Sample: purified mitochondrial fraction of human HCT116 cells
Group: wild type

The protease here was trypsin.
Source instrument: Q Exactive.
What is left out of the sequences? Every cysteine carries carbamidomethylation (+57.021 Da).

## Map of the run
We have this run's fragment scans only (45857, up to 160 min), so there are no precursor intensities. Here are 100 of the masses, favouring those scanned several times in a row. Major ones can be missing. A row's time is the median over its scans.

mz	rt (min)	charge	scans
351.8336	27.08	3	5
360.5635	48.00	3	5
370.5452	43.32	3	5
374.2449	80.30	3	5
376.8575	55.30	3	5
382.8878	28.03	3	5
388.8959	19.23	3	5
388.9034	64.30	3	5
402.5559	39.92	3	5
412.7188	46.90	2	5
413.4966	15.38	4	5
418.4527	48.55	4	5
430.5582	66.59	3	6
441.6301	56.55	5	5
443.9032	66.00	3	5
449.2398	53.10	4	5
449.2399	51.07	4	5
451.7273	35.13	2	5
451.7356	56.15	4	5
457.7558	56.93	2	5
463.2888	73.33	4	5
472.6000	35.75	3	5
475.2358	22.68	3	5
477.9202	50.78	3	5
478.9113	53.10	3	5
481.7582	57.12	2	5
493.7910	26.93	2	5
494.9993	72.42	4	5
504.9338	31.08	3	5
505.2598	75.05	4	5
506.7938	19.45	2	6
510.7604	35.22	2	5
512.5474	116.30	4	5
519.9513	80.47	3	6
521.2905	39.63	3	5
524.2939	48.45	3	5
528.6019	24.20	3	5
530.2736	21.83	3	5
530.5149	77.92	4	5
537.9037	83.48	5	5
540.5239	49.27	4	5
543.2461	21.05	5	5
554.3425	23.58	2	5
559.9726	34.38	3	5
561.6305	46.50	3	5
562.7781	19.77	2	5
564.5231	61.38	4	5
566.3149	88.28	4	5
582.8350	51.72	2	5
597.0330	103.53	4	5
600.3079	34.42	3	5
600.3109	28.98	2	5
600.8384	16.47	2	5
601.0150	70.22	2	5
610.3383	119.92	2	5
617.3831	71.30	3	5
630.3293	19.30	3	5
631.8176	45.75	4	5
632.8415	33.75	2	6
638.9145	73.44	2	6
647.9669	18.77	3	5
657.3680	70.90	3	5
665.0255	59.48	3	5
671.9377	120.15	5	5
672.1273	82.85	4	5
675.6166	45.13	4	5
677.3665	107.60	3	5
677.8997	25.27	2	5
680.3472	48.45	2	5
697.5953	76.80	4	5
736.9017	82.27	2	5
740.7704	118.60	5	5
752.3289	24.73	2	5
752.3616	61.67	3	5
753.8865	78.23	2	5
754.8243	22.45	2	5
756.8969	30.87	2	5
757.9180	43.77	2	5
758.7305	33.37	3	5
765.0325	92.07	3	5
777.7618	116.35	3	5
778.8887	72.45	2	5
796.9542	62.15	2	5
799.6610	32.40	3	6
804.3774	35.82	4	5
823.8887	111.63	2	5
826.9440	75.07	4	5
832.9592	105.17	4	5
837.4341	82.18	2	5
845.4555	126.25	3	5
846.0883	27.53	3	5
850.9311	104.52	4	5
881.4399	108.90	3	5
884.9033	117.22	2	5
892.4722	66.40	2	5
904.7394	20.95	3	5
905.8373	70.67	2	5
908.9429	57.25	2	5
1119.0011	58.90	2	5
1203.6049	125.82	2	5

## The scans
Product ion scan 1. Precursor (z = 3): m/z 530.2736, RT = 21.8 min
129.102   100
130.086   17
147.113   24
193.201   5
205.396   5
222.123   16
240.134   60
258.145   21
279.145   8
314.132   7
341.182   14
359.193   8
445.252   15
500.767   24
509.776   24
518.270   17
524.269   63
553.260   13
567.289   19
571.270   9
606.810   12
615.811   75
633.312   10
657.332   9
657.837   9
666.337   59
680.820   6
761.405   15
Peaks accounted for:
y1-H2O 129.102
y1-NH3 130.086
y1 147.113
b2-H2O 240.134
b2 258.145
internal TPD 314.132
b3-H2O 341.182
b3 359.193
y7++ 445.252
y8-H2O++ 500.767
y8++ 509.776
parent-H2O+++ 524.269
b5-H2O 553.260
y9++ 567.289
b5 571.270
y10-H2O++ 606.810
y10++ 615.811
y5 633.312
b11++ 657.332
b11++ isotope 657.837
y11++ 666.337
y6 761.405
Best hit: EKTPDEKKDEIEK
Confidence: 99%
Other possibilities: none found
Protein: Large ribosomal subunit protein uL1m (MRPL1, Q9BYD6)

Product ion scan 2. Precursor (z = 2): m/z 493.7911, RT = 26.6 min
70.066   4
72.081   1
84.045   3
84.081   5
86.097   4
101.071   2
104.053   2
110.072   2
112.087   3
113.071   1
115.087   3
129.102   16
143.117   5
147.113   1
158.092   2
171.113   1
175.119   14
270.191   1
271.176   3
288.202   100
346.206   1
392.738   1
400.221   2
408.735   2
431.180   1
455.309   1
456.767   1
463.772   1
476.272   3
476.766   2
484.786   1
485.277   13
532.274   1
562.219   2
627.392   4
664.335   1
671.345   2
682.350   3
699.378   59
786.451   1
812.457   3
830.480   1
Peaks accounted for:
immonium E-H2O 84.045
immonium K-NH3 84.081
immonium L/I 86.097
immonium R-NH3 112.087
a2 143.117
y1-NH3 158.092
b2 171.113
y1 175.119
y2-H2O 270.191
y2-NH3 271.176
y2 288.202
y6-NH3++ 400.221
y6++ 408.735
b4 455.309
y7-NH3++ 456.767
parent-H2O++ 484.786
parent-NH3++ 485.277
y4 532.274
y5-NH3 671.345
b6-NH3 682.350
b6 699.378
b7 812.457
Best hit: GLKREDLR
Confidence: 85%
Other possibilities: something unlisted - 15%
Protein: Elongation factor Tu, mitochondrial (TUFM, P49411)

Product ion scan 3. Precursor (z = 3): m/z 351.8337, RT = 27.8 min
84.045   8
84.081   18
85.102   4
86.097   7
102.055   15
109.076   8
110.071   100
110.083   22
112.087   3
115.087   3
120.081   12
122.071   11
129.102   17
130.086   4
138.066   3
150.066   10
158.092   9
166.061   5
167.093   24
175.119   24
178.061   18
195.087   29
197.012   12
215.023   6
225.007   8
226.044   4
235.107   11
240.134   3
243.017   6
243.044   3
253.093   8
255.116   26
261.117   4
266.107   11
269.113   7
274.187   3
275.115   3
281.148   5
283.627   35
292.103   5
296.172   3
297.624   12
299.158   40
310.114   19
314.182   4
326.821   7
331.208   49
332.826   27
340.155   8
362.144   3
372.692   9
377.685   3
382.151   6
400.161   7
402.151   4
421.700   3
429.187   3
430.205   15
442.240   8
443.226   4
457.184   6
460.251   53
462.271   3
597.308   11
Peaks accounted for:
immonium E-H2O 84.045
immonium E 102.055
immonium H 110.071
immonium R-NH3 112.087
immonium F 120.081
y1-NH3 158.092
a2 167.093
y1 175.119
b2 195.087
internal HD 253.093
y2 274.187
b3-H2O 292.103
b5++ 297.624
y5++ 299.158
b3 310.114
y3-NH3 314.182
y3 331.208
y8+++ 332.826
b6++ 362.144
y6++ 372.692
internal HDF 400.161
a4 429.187
y7++ 430.205
y4-H2O 442.240
y4-NH3 443.226
b4 457.184
y4 460.251
y5 597.308
Best hit: GHDFHEGVR
Confidence: 99%
Other possibilities: none found
Protein: 3-hydroxyisobutyryl-CoA hydrolase, mitochondrial (HIBCH, Q6NVY1)

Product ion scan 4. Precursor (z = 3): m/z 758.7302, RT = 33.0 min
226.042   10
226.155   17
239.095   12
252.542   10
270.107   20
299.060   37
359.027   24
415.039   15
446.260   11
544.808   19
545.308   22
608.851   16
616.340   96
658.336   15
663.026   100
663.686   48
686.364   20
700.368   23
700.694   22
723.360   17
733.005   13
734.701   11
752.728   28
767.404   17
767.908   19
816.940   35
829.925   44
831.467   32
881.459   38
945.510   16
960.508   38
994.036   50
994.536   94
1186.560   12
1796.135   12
Peaks accounted for:
internal PK 226.155
b3-H2O 270.107
y10++ 544.808
y10++ isotope 545.308
y11++ 608.851
y6 616.340
y18+++ 663.026
b7-H2O 723.360
parent-H2O+++ 752.728
y14++ 767.404
y14++ isotope 767.908
y15++ 816.940
b15++ 829.925
y8 831.467
y16++ 881.459
y17++ 945.510
y9 960.508
y18++ 994.036
y18++ isotope 994.536
Best hit: ASEPKEVMGEKKESKPAATTR
Confidence: 99%
Other possibilities: none found
Protein: Mitochondrial inner membrane m-AAA protease component AFG3L2 (AFG3L2, Q9Y4W6)

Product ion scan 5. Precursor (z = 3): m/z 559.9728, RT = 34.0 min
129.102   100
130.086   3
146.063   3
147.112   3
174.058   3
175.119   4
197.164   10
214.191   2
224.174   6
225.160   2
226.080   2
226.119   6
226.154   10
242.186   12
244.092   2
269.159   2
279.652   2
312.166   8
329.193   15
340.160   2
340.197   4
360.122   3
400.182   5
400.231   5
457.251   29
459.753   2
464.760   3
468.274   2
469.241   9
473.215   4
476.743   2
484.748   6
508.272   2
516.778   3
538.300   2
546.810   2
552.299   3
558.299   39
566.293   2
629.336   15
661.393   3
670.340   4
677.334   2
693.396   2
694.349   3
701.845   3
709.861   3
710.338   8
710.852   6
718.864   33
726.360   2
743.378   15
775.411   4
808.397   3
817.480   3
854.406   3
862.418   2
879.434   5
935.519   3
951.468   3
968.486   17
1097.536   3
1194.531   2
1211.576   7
Peaks accounted for:
y1 175.119
a2 214.191
b2-H2O 224.174
b2-NH3 225.160
internal NE-H2O 226.080
internal PQ 226.119
internal PK 226.154
b2 242.186
internal NE 244.092
y6++ 279.652
y3-NH3 312.166
y3 329.193
internal PQN 340.160
internal PKN 340.197
y4 400.231
y5 457.251
b8-NH3++ 459.753
internal PKNE 469.241
y10++ 484.748
b9-NH3++ 516.778
b10-NH3++ 552.299
y6 558.299
internal PKNEP 566.293
y7 629.336
y13++ 670.340
b6-NH3 693.396
internal PKNEPQ 694.349
y14-H2O++ 709.861
y14++ 718.864
y8 743.378
y15++ 775.411
y9-NH3 854.406
y10-NH3 951.468
y10 968.486
y11 1097.536
y12 1211.576
Best hit: KLPKNEPQNATGAPGR
Confidence: 99%
Other possibilities: none found
Protein: Ras-related protein Rab-5C (RAB5C, P51148)

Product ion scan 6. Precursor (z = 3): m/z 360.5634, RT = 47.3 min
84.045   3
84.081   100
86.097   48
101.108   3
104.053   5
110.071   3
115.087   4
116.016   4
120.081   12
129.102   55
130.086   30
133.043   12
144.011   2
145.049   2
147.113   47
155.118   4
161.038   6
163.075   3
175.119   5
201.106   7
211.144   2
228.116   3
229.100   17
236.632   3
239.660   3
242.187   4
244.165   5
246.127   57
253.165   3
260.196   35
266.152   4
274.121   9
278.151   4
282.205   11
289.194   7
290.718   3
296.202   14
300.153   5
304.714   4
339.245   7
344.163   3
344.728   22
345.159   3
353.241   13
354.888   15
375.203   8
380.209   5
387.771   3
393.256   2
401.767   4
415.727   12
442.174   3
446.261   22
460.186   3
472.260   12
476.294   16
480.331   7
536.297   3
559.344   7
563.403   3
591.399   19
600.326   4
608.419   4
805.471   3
Peaks accounted for:
immonium K-NH3 84.081
immonium L/I 86.097
a1 101.108
immonium M 104.053
y1-H2O 129.102
y1-NH3 130.086
y1 147.113
y4-NH3++ 228.116
y4++ 236.632
b4-NH3++ 239.660
b2 242.187
y2 278.151
b5-NH3++ 296.202
b5++ 304.714
b6-NH3++ 344.728
b6++ 353.241
parent-NH3+++ 354.888
y3 375.203
b7-NH3++ 393.256
b7++ 401.767
y4 472.260
y8++ 476.294
internal IRPL 480.331
b5-NH3 591.399
b5 608.419
Best hit: KIRPLPPMK
Confidence: 99%
Other possibilities: none found
Protein: Large ribosomal subunit protein uL2m (MRPL2, Q5T653)

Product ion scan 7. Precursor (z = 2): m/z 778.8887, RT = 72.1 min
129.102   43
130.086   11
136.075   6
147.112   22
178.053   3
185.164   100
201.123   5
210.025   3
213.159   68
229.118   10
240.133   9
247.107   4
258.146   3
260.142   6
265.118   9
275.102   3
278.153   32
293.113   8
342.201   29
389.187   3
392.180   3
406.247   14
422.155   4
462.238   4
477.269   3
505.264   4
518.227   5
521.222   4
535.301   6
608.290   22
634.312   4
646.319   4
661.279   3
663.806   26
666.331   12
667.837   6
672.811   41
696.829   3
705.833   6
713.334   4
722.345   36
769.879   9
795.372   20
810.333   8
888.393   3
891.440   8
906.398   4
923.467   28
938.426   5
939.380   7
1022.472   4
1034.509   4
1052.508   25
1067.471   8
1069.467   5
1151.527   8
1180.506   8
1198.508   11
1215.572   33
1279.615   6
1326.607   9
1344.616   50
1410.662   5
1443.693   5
Peaks accounted for:
y1-H2O 129.102
y1-NH3 130.086
immonium Y 136.075
y1 147.112
a2 185.164
internal VE-CO 201.123
b2 213.159
internal VE 229.118
internal EK-H2O 240.133
internal EK 258.146
y2-H2O 260.142
internal EY-CO 265.118
internal EY-H2O 275.102
y2 278.153
internal EY 293.113
b3 342.201
y6-H2O++ 389.187
internal VEY 392.180
y3 406.247
internal EYE 422.155
y7++ 462.238
a4 477.269
b4 505.264
internal EKEM 518.227
internal VEYE 521.222
y9++ 608.290
b5 634.312
y10-H2O++ 663.806
y5 666.331
y10++ 672.811
b11-H2O++ 696.829
b11++ 705.833
y11-H2O++ 713.334
y11++ 722.345
parent-H2O++ 769.879
y6 795.372
b7 891.440
y7 923.467
y8 1052.508
b9 1151.527
y9 1215.572
b10 1279.615
y10-H2O 1326.607
y10 1344.616
b11 1410.662
y11 1443.693
Best hit: IVEYEKEMEKMK
Confidence: 99%
Other possibilities: none found
Protein: ATP synthase peripheral stalk subunit d, mitochondrial (ATP5PD, O75947)

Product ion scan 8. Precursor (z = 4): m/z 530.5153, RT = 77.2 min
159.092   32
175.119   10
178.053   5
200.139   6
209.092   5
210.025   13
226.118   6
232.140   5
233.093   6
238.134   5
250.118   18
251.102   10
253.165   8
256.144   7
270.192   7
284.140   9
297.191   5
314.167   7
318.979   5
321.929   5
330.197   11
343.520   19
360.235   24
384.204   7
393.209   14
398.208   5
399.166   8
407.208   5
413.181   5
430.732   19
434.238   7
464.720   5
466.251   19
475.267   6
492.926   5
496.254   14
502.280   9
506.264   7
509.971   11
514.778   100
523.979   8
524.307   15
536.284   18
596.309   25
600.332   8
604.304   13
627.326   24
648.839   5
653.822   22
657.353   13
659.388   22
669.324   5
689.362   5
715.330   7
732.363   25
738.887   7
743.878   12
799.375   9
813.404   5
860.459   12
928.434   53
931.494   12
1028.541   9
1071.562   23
Peaks accounted for:
y4+++ 159.092
y1 175.119
internal AK 200.139
y2 232.140
y4++ 238.134
b2-NH3 253.165
internal PW-CO 256.144
b2 270.192
internal PW 284.140
internal PAK 297.191
b5++ 314.167
y9+++ 343.520
y3 360.235
b3-NH3 384.204
internal PWD 399.166
b6++ 407.208
internal EPW 413.181
y7++ 430.732
b7++ 464.720
y8++ 466.251
y4 475.267
y9-NH3++ 506.264
y9++ 514.778
y10++ 596.309
y5 604.304
b5 627.326
y11++ 653.822
y16+++ 669.324
y6-NH3 715.330
y6 732.363
b6 813.404
y7 860.459
b7 928.434
y8 931.494
y9 1028.541
Best hit: IRMEPWDYPAKQEDKGR
Confidence: 99%
Other possibilities: none found
Protein: Small ribosomal subunit protein mS34 (MRPS34, P82930)

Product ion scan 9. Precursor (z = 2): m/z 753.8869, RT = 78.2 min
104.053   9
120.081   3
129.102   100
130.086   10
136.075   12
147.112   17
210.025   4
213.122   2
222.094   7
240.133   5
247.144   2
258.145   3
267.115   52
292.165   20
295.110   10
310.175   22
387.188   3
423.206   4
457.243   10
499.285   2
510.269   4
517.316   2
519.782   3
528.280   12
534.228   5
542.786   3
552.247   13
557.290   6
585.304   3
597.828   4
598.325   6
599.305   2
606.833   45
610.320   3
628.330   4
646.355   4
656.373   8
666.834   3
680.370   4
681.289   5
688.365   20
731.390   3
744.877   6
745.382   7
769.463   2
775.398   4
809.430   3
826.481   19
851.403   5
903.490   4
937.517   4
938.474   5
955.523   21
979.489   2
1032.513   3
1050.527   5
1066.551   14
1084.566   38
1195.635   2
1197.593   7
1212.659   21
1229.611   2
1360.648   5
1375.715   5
Peaks accounted for:
immonium M 104.053
immonium F 120.081
y1-H2O 129.102
y1-NH3 130.086
immonium Y 136.075
y1 147.112
internal KE-H2O 240.133
internal KE 258.145
a2 267.115
y2-H2O 292.165
b2 295.110
y2 310.175
internal KEE 387.188
b3 423.206
y3 457.243
y4-H2O 510.269
y4 528.280
y9++ 542.786
b4 552.247
y10-H2O++ 597.828
y10-NH3++ 598.325
b10++ 599.305
y10++ 606.833
y5 656.373
b5 681.289
y11++ 688.365
parent-H2O++ 744.877
parent-H2O++ isotope 745.382
y6 769.463
y7 826.481
b7 851.403
y8-H2O 937.517
y8 955.523
b8 979.489
b9-H2O 1032.513
b9 1050.527
y9-H2O 1066.551
y9 1084.566
y10-NH3 1195.635
b10 1197.593
y10 1212.659
b11 1360.648
y11 1375.715
Best hit: MYKEEGLKAFYK
Confidence: 99%
Other possibilities: none found
Protein: Solute carrier family 25 member 3 (SLC25A3, Q00325)

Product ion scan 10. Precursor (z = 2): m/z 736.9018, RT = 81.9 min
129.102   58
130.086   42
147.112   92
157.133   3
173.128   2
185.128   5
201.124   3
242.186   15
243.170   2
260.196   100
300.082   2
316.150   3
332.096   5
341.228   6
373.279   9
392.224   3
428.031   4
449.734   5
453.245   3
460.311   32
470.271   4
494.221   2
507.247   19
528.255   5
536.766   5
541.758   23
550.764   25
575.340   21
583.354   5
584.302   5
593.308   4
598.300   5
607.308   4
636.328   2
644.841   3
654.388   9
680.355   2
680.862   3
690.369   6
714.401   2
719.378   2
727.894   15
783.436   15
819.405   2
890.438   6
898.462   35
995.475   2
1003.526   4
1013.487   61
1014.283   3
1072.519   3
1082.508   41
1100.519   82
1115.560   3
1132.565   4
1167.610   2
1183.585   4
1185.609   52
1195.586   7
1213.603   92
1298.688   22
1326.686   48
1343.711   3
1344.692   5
Peaks accounted for:
y1-H2O 129.102
y1-NH3 130.086
y1 147.112
a2 157.133
internal SI-CO 173.128
b2 185.128
internal SI 201.124
y2-H2O 242.186
y2-NH3 243.170
y2 260.196
internal DSI 316.150
b3 341.228
y3 373.279
b7++ 392.224
b8++ 449.734
b4-NH3 453.245
y4 460.311
b4 470.271
b9++ 507.247
b10-H2O++ 541.758
b10++ 550.764
y5 575.340
b5 583.354
b11-H2O++ 598.300
b11++ 607.308
y11-NH3++ 636.328
y11++ 644.841
b6 654.388
y12++ 680.355
y12++ isotope 680.862
y6 690.369
parent-H2O++ 727.894
b7 783.436
y7 819.405
y8 890.438
b8 898.462
b9-H2O 995.475
y9 1003.526
b9 1013.487
a10 1072.519
b10-H2O 1082.508
b10 1100.519
y10 1132.565
a11 1185.609
b11-H2O 1195.586
b11 1213.603
a12 1298.688
b12 1326.686
Best hit: IARELAEDDSILK
Confidence: 99%
Other possibilities: none found
Protein: ATP synthase F(0) complex subunit e, mitochondrial (ATP5ME, P56385)

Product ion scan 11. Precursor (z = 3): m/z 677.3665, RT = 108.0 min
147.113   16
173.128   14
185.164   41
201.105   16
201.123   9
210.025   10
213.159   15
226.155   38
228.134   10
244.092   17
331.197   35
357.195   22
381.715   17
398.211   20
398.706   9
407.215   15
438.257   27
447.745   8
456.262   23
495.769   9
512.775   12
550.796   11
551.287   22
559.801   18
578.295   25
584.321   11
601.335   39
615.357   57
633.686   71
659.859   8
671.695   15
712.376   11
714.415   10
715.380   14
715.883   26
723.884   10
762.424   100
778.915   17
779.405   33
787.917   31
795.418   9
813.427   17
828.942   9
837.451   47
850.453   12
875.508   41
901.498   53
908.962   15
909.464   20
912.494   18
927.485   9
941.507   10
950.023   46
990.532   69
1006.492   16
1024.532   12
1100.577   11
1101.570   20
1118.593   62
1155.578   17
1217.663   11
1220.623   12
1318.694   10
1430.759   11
Peaks accounted for:
y1 147.113
internal TV-CO 173.128
a2 201.105
internal TV 201.123
internal PK 226.155
internal VQ 228.134
internal QD 244.092
y3 331.197
b3 357.195
y7++ 381.715
b7-H2O++ 398.211
b7-NH3++ 398.706
b7++ 407.215
y8++ 438.257
b8-H2O++ 447.745
b4 456.262
y9++ 495.769
y10-H2O++ 550.796
y10-NH3++ 551.287
y10++ 559.801
b10++ 578.295
b5 584.321
y16+++ 601.335
y6 615.357
y17+++ 633.686
y12++ 659.859
parent-NH3+++ 671.695
b6 712.376
y13-NH3++ 715.380
y13++ 723.884
y7 762.424
y14-H2O++ 778.915
y14-NH3++ 779.405
y14++ 787.917
b7-H2O 795.418
b7 813.427
y15-NH3++ 828.942
y15++ 837.451
b15++ 850.453
y8 875.508
y16++ 901.498
b8 912.494
y17-NH3++ 941.507
y17++ 950.023
y9 990.532
y10-H2O 1100.577
y10-NH3 1101.570
y10 1118.593
b10 1155.578
y11 1217.663
Best hit: MPKVQQTVQDLFGRAPSK
Confidence: 99%
Other possibilities: none found
Protein: Stress-70 protein, mitochondrial (HSPA9, P38646)

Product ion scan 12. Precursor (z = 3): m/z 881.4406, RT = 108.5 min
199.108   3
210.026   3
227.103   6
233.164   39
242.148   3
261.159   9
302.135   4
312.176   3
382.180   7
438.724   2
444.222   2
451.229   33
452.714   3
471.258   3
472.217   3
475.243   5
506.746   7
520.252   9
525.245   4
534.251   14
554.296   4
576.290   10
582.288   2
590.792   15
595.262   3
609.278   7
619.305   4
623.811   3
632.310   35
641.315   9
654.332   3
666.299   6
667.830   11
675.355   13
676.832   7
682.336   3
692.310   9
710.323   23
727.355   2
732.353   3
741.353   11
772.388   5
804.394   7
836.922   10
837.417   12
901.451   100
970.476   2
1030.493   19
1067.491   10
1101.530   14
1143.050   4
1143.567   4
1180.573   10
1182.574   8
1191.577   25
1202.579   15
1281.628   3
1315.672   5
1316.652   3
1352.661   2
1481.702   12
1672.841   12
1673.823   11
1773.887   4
Peaks accounted for:
internal TP 199.108
internal EP 227.103
a2 233.164
b2 261.159
internal TAE 302.135
y2 312.176
y7++ 451.229
internal PPYL 471.258
internal PPNY 472.217
y3 475.243
y8-H2O++ 506.746
y4 576.290
internal PPNYH 609.278
y5 675.355
internal PPNYHT 710.323
y6 804.394
y14++ 836.922
y14++ isotope 837.417
y7 901.451
b8 970.476
y8 1030.493
y9 1101.530
y19++ 1143.050
y20-H2O++ 1182.574
y20++ 1191.577
y10 1202.579
y11 1315.672
y14 1672.841
y15 1773.887
Best hit: FIPPNYHTPPYLTAEPEVTYHR
Confidence: 99%
Other possibilities: none found
Protein: [Pyruvate dehydrogenase [acetyl-transferring]]-phosphatase 1, mitochondrial (PDP1, Q9P0J1)

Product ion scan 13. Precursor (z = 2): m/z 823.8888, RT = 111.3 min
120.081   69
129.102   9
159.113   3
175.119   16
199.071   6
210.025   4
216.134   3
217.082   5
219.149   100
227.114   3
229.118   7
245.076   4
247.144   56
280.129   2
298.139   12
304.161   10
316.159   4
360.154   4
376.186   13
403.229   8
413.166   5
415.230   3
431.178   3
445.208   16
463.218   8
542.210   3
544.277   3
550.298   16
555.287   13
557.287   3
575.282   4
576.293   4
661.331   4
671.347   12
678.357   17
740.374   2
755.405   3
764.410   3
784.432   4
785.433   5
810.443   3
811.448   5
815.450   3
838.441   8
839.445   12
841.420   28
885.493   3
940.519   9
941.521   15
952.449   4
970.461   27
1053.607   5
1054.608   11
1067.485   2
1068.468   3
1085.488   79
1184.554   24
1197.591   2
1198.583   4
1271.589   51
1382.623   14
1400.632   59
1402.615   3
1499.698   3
Peaks accounted for:
immonium F 120.081
y1 175.119
internal ES-H2O 199.071
internal ES 217.082
a2 219.149
internal VE 229.118
internal DE 245.076
b2 247.144
y2 304.161
b3 376.186
y3 403.229
internal ESVD 431.178
b4-H2O 445.208
b4 463.218
b5-H2O 544.277
y4 550.298
y5-NH3 661.331
y5 678.357
y6 841.420
y7-H2O 952.449
y7 970.461
y8-H2O 1067.485
y8-NH3 1068.468
y8 1085.488
y9 1184.554
y10 1271.589
y11-H2O 1382.623
y11 1400.632
y12 1499.698
Best hit: FVESVDEYQFVER
Confidence: 99%
Other possibilities: none found
Protein: Large ribosomal subunit protein mL49 (MRPL49, Q13405)
Further peaks fit a co-eluting peptide: SRPVDPSVPFDSKLGVIPNVEGR, charge 3, m/z 822.44; its peaks: b5 555.287, y6 671.347, y7 784.432, b8 838.441, y9 940.519, y10 1053.607, b11 1197.591

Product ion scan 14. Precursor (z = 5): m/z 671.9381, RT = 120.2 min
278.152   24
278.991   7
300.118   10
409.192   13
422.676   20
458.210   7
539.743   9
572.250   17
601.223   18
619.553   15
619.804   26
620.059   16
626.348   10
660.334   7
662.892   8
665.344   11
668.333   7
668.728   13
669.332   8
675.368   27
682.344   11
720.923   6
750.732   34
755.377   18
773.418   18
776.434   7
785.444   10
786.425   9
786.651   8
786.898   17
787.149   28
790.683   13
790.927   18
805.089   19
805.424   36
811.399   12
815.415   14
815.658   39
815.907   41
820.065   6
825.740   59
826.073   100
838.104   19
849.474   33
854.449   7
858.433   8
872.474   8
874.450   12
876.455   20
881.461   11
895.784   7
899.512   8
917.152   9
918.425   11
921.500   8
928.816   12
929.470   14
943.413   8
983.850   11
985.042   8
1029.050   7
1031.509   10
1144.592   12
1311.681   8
Peaks accounted for:
y2 278.152
b3 300.118
y3 409.192
b7++ 422.676
y4 572.250
b5 601.223
parent-H2O^5 668.333
y17+++ 675.368
y19+++ 750.732
b19+++ 755.377
y20+++ 805.089
y20+++ isotope 805.424
b21+++ 825.740
b21+++ isotope 826.073
y21+++ 838.104
y22+++ 876.455
y7 881.461
b23+++ 895.784
b24+++ 928.816
b8 943.413
Best hit: PDSWDKDVYPEPPRRTPVQPNPIVYMMK
Confidence: 99%
Other possibilities: none found
Protein: NADH dehydrogenase [ubiquinone] 1 beta subcomplex subunit 10 (NDUFB10, O96000)

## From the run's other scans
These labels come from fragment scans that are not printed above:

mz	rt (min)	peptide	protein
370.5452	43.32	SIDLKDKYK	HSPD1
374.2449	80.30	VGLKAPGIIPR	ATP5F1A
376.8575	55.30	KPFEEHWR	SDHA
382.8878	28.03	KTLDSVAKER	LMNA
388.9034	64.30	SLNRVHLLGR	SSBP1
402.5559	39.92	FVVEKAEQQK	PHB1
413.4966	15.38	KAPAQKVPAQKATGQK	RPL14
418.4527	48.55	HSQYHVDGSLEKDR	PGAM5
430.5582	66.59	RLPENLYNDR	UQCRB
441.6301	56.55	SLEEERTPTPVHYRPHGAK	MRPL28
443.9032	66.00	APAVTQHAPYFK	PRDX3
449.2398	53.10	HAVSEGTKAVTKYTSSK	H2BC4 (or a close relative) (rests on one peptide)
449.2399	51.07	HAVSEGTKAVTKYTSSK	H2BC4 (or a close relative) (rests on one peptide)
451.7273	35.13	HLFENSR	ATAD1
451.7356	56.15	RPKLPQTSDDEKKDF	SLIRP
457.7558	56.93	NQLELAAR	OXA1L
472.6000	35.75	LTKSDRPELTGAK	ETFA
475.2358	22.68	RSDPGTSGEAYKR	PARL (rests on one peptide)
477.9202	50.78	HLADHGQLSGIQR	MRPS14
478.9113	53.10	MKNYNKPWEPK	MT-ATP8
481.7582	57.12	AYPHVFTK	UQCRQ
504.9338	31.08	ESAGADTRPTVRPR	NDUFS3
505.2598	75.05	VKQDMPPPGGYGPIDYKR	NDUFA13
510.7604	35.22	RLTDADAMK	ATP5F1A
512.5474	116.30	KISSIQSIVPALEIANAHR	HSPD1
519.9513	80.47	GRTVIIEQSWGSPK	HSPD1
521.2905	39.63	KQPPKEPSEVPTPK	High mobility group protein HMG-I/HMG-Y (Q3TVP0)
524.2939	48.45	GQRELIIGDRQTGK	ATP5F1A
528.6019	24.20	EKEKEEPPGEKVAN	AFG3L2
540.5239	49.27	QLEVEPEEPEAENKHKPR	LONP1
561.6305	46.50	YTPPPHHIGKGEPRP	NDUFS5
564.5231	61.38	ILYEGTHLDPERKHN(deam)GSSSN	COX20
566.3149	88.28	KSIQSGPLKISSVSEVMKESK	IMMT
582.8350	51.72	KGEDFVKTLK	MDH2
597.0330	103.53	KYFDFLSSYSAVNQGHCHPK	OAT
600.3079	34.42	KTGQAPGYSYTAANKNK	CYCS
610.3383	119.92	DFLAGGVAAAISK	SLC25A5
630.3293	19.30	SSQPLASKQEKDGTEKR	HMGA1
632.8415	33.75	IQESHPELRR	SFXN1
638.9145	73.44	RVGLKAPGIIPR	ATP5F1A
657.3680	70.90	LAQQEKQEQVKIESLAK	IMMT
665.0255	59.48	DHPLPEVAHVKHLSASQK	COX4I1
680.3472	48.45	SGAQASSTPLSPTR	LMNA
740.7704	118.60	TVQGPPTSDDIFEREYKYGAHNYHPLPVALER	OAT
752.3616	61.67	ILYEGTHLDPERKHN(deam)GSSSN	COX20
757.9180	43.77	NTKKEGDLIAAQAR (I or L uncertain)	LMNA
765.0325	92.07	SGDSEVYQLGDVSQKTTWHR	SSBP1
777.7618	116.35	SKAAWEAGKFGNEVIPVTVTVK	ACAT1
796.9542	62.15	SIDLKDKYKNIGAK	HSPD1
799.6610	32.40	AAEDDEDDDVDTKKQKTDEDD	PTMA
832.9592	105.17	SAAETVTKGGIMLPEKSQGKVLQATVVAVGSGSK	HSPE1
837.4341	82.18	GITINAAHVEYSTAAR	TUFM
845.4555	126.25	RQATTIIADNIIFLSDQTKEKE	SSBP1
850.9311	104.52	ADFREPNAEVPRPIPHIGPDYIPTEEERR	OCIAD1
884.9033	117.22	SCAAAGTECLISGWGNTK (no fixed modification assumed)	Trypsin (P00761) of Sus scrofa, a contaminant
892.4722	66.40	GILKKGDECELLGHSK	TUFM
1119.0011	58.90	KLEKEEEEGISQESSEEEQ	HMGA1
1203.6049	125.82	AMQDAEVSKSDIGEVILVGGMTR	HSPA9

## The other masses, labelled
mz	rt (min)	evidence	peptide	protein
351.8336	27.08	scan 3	GHDFHEGVR	HIBCH
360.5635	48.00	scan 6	KIRPLPPMK	MRPL2
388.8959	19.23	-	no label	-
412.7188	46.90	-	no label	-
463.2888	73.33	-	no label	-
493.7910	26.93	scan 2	GLKREDLR	TUFM
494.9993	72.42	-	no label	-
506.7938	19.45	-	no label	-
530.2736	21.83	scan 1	EKTPDEKKDEIEK	MRPL1
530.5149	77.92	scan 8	IRMEPWDYPAKQEDKGR	MRPS34
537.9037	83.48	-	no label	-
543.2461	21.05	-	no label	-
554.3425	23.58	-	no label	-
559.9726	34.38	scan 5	KLPKNEPQNATGAPGR	RAB5C
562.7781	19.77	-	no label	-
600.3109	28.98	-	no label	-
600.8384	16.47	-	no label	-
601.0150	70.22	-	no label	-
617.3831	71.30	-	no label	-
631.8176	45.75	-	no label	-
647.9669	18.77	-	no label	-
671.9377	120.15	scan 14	PDSWDKDVYPEPPRRTPVQPNPIVYMMK	NDUFB10
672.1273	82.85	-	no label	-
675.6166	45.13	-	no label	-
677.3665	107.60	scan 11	MPKVQQTVQDLFGRAPSK	HSPA9
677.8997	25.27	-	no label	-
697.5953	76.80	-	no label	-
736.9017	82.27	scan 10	IARELAEDDSILK	ATP5ME
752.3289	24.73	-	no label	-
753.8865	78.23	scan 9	MYKEEGLKAFYK	SLC25A3
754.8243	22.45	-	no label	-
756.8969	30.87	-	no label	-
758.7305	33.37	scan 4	ASEPKEVMGEKKESKPAATTR	AFG3L2
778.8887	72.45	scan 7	IVEYEKEMEKMK	ATP5PD
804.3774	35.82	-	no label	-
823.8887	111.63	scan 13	FVESVDEYQFVER	MRPL49
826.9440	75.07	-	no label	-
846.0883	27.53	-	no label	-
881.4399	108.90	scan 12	FIPPNYHTPPYLTAEPEVTYHR	PDP1
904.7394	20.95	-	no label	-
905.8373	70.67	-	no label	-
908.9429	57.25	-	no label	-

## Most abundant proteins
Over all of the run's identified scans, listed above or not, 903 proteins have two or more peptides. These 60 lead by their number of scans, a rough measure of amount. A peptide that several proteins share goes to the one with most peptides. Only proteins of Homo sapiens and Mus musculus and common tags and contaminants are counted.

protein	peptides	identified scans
60 kDa heat shock protein, mitochondrial (HSPD1, P10809)	124	1225
Stress-70 protein, mitochondrial (HSPA9, P38646)	83	532
Elongation factor Tu, mitochondrial (TUFM, P49411)	52	357
Malate dehydrogenase, mitochondrial (MDH2, P40926)	54	342
ATP synthase F(1) complex subunit alpha, mitochondrial (ATP5F1A, P25705)	60	326
Prelamin-A/C (LMNA, P02545)	84	290
Oxygen-dependent coproporphyrinogen-III oxidase, mitochondrial (CPOX, P36551)	49	280
10 kDa heat shock protein, mitochondrial (HSPE1, P61604)	38	245
ATPase family AAA domain-containing protein 3A (ATAD3A, Q9NVI7)	62	237
ATP synthase F(1) complex subunit beta, mitochondrial (ATP5F1B, P06576)	44	231
MICOS complex subunit MIC60 (IMMT, Q16891)	59	198
Leucine-rich PPR motif-containing protein, mitochondrial (LRPPRC, P42704)	82	196
Serine hydroxymethyltransferase, mitochondrial (SHMT2, P34897)	50	195
ADP/ATP translocase 2 (SLC25A5, P05141)	48	179
Prohibitin-2 (PHB2, Q99623)	46	166
Dihydrolipoyl dehydrogenase, mitochondrial (DLD, P09622)	36	162
Histone H1.2 (H1-2, P16403)	36	155
Succinate dehydrogenase [ubiquinone] flavoprotein subunit, mitochondrial (SDHA, P31040)	40	148
Trifunctional enzyme subunit alpha, mitochondrial (HADHA, P40939)	53	145
Glutamate dehydrogenase 1, mitochondrial (GLUD1, P00367)	43	145
Acetyl-CoA acetyltransferase, mitochondrial (ACAT1, P24752)	34	144
Sideroflexin-1 (SFXN1, Q9H9B4)	33	143
Aspartate aminotransferase, mitochondrial (GOT2, P00505)	32	143
Cytochrome b-c1 complex subunit 1, mitochondrial (UQCRC1, P31930)	38	142
Cytochrome b-c1 complex subunit 2, mitochondrial (UQCRC2, P22695)	31	138
Ornithine aminotransferase, mitochondrial (OAT, P04181)	36	136
Actin, cytoplasmic 2 (ACTG1, P63261)	36	135
Prohibitin 1 (PHB1, P35232)	31	131
MICOS complex subunit MIC19 (CHCHD3, Q9NX63)	30	131
Heat shock protein 75 kDa, mitochondrial (TRAP1, Q12931)	47	124
Apoptosis-inducing factor 1, mitochondrial (AIFM1, O95831)	43	122
Cytochrome c oxidase subunit 4 isoform 1, mitochondrial (COX4I1, P13073)	18	122
ATP synthase peripheral stalk subunit OSCP, mitochondrial (ATP5PO, P48047)	26	115
Mitochondrial import inner membrane translocase subunit TIM44 (TIMM44, O43615)	28	113
Trypsin (P00761, Sus scrofa), a common contaminant	23	110
Histone H3.1 (H3C1, P68431) (or a close relative)	17	110
Mitochondrial proton/calcium exchanger protein (LETM1, O95202)	34	108
Non-selective voltage-gated ion channel VDAC2 (VDAC2, P45880)	17	108
Thioredoxin-dependent peroxide reductase, mitochondrial (PRDX3, P30048)	21	107
Ezrin (EZR, P15311)	36	105
Lon protease homolog, mitochondrial (LONP1, P36776)	44	102
Keratin, type II cytoskeletal 8 (KRT8, P05787)	38	100
Complement component 1 Q subcomponent-binding protein, mitochondrial (C1QBP, Q07021)	10	97
NADPH:adrenodoxin oxidoreductase, mitochondrial (FDXR, P22570)	31	96
Solute carrier family 25 member 3 (SLC25A3, Q00325)	26	96
Ubiquitin-ribosomal protein eL40 fusion protein (UBA52, P62987) (or a close relative)	10	96
Mitochondrial import receptor subunit TOM70 (TOMM70, O94826)	47	95
Mitochondrial inner membrane m-AAA protease component AFG3L2 (AFG3L2, Q9Y4W6)	32	95
Serine/threonine-protein phosphatase PGAM5, mitochondrial (PGAM5, Q96HS1)	27	94
SRA stem-loop-interacting RNA-binding protein, mitochondrial (SLIRP, Q9GZT3)	14	93
Succinate--CoA ligase [ADP/GDP-forming] subunit alpha, mitochondrial (SUCLG1, P53597)	19	92
Trifunctional enzyme subunit beta, mitochondrial (HADHB, P55084)	38	91
NADH-ubiquinone oxidoreductase 75 kDa subunit, mitochondrial (NDUFS1, P28331)	38	91
Endoplasmic reticulum chaperone BiP (HSPA5, P11021)	37	89
Glyceraldehyde-3-phosphate dehydrogenase (GAPDH, P04406)	26	89
Transcription factor A, mitochondrial (TFAM, Q00059)	25	88
Adenylate kinase 2, mitochondrial (AK2, P54819)	25	85
Protein NipSnap homolog 1 (NIPSNAP1, Q9BPW8)	20	83
Glycerol-3-phosphate dehydrogenase, mitochondrial (GPD2, P43304)	38	82
Histone H2B type 1-J (H2BC11, P06899) (or a close relative)	16	82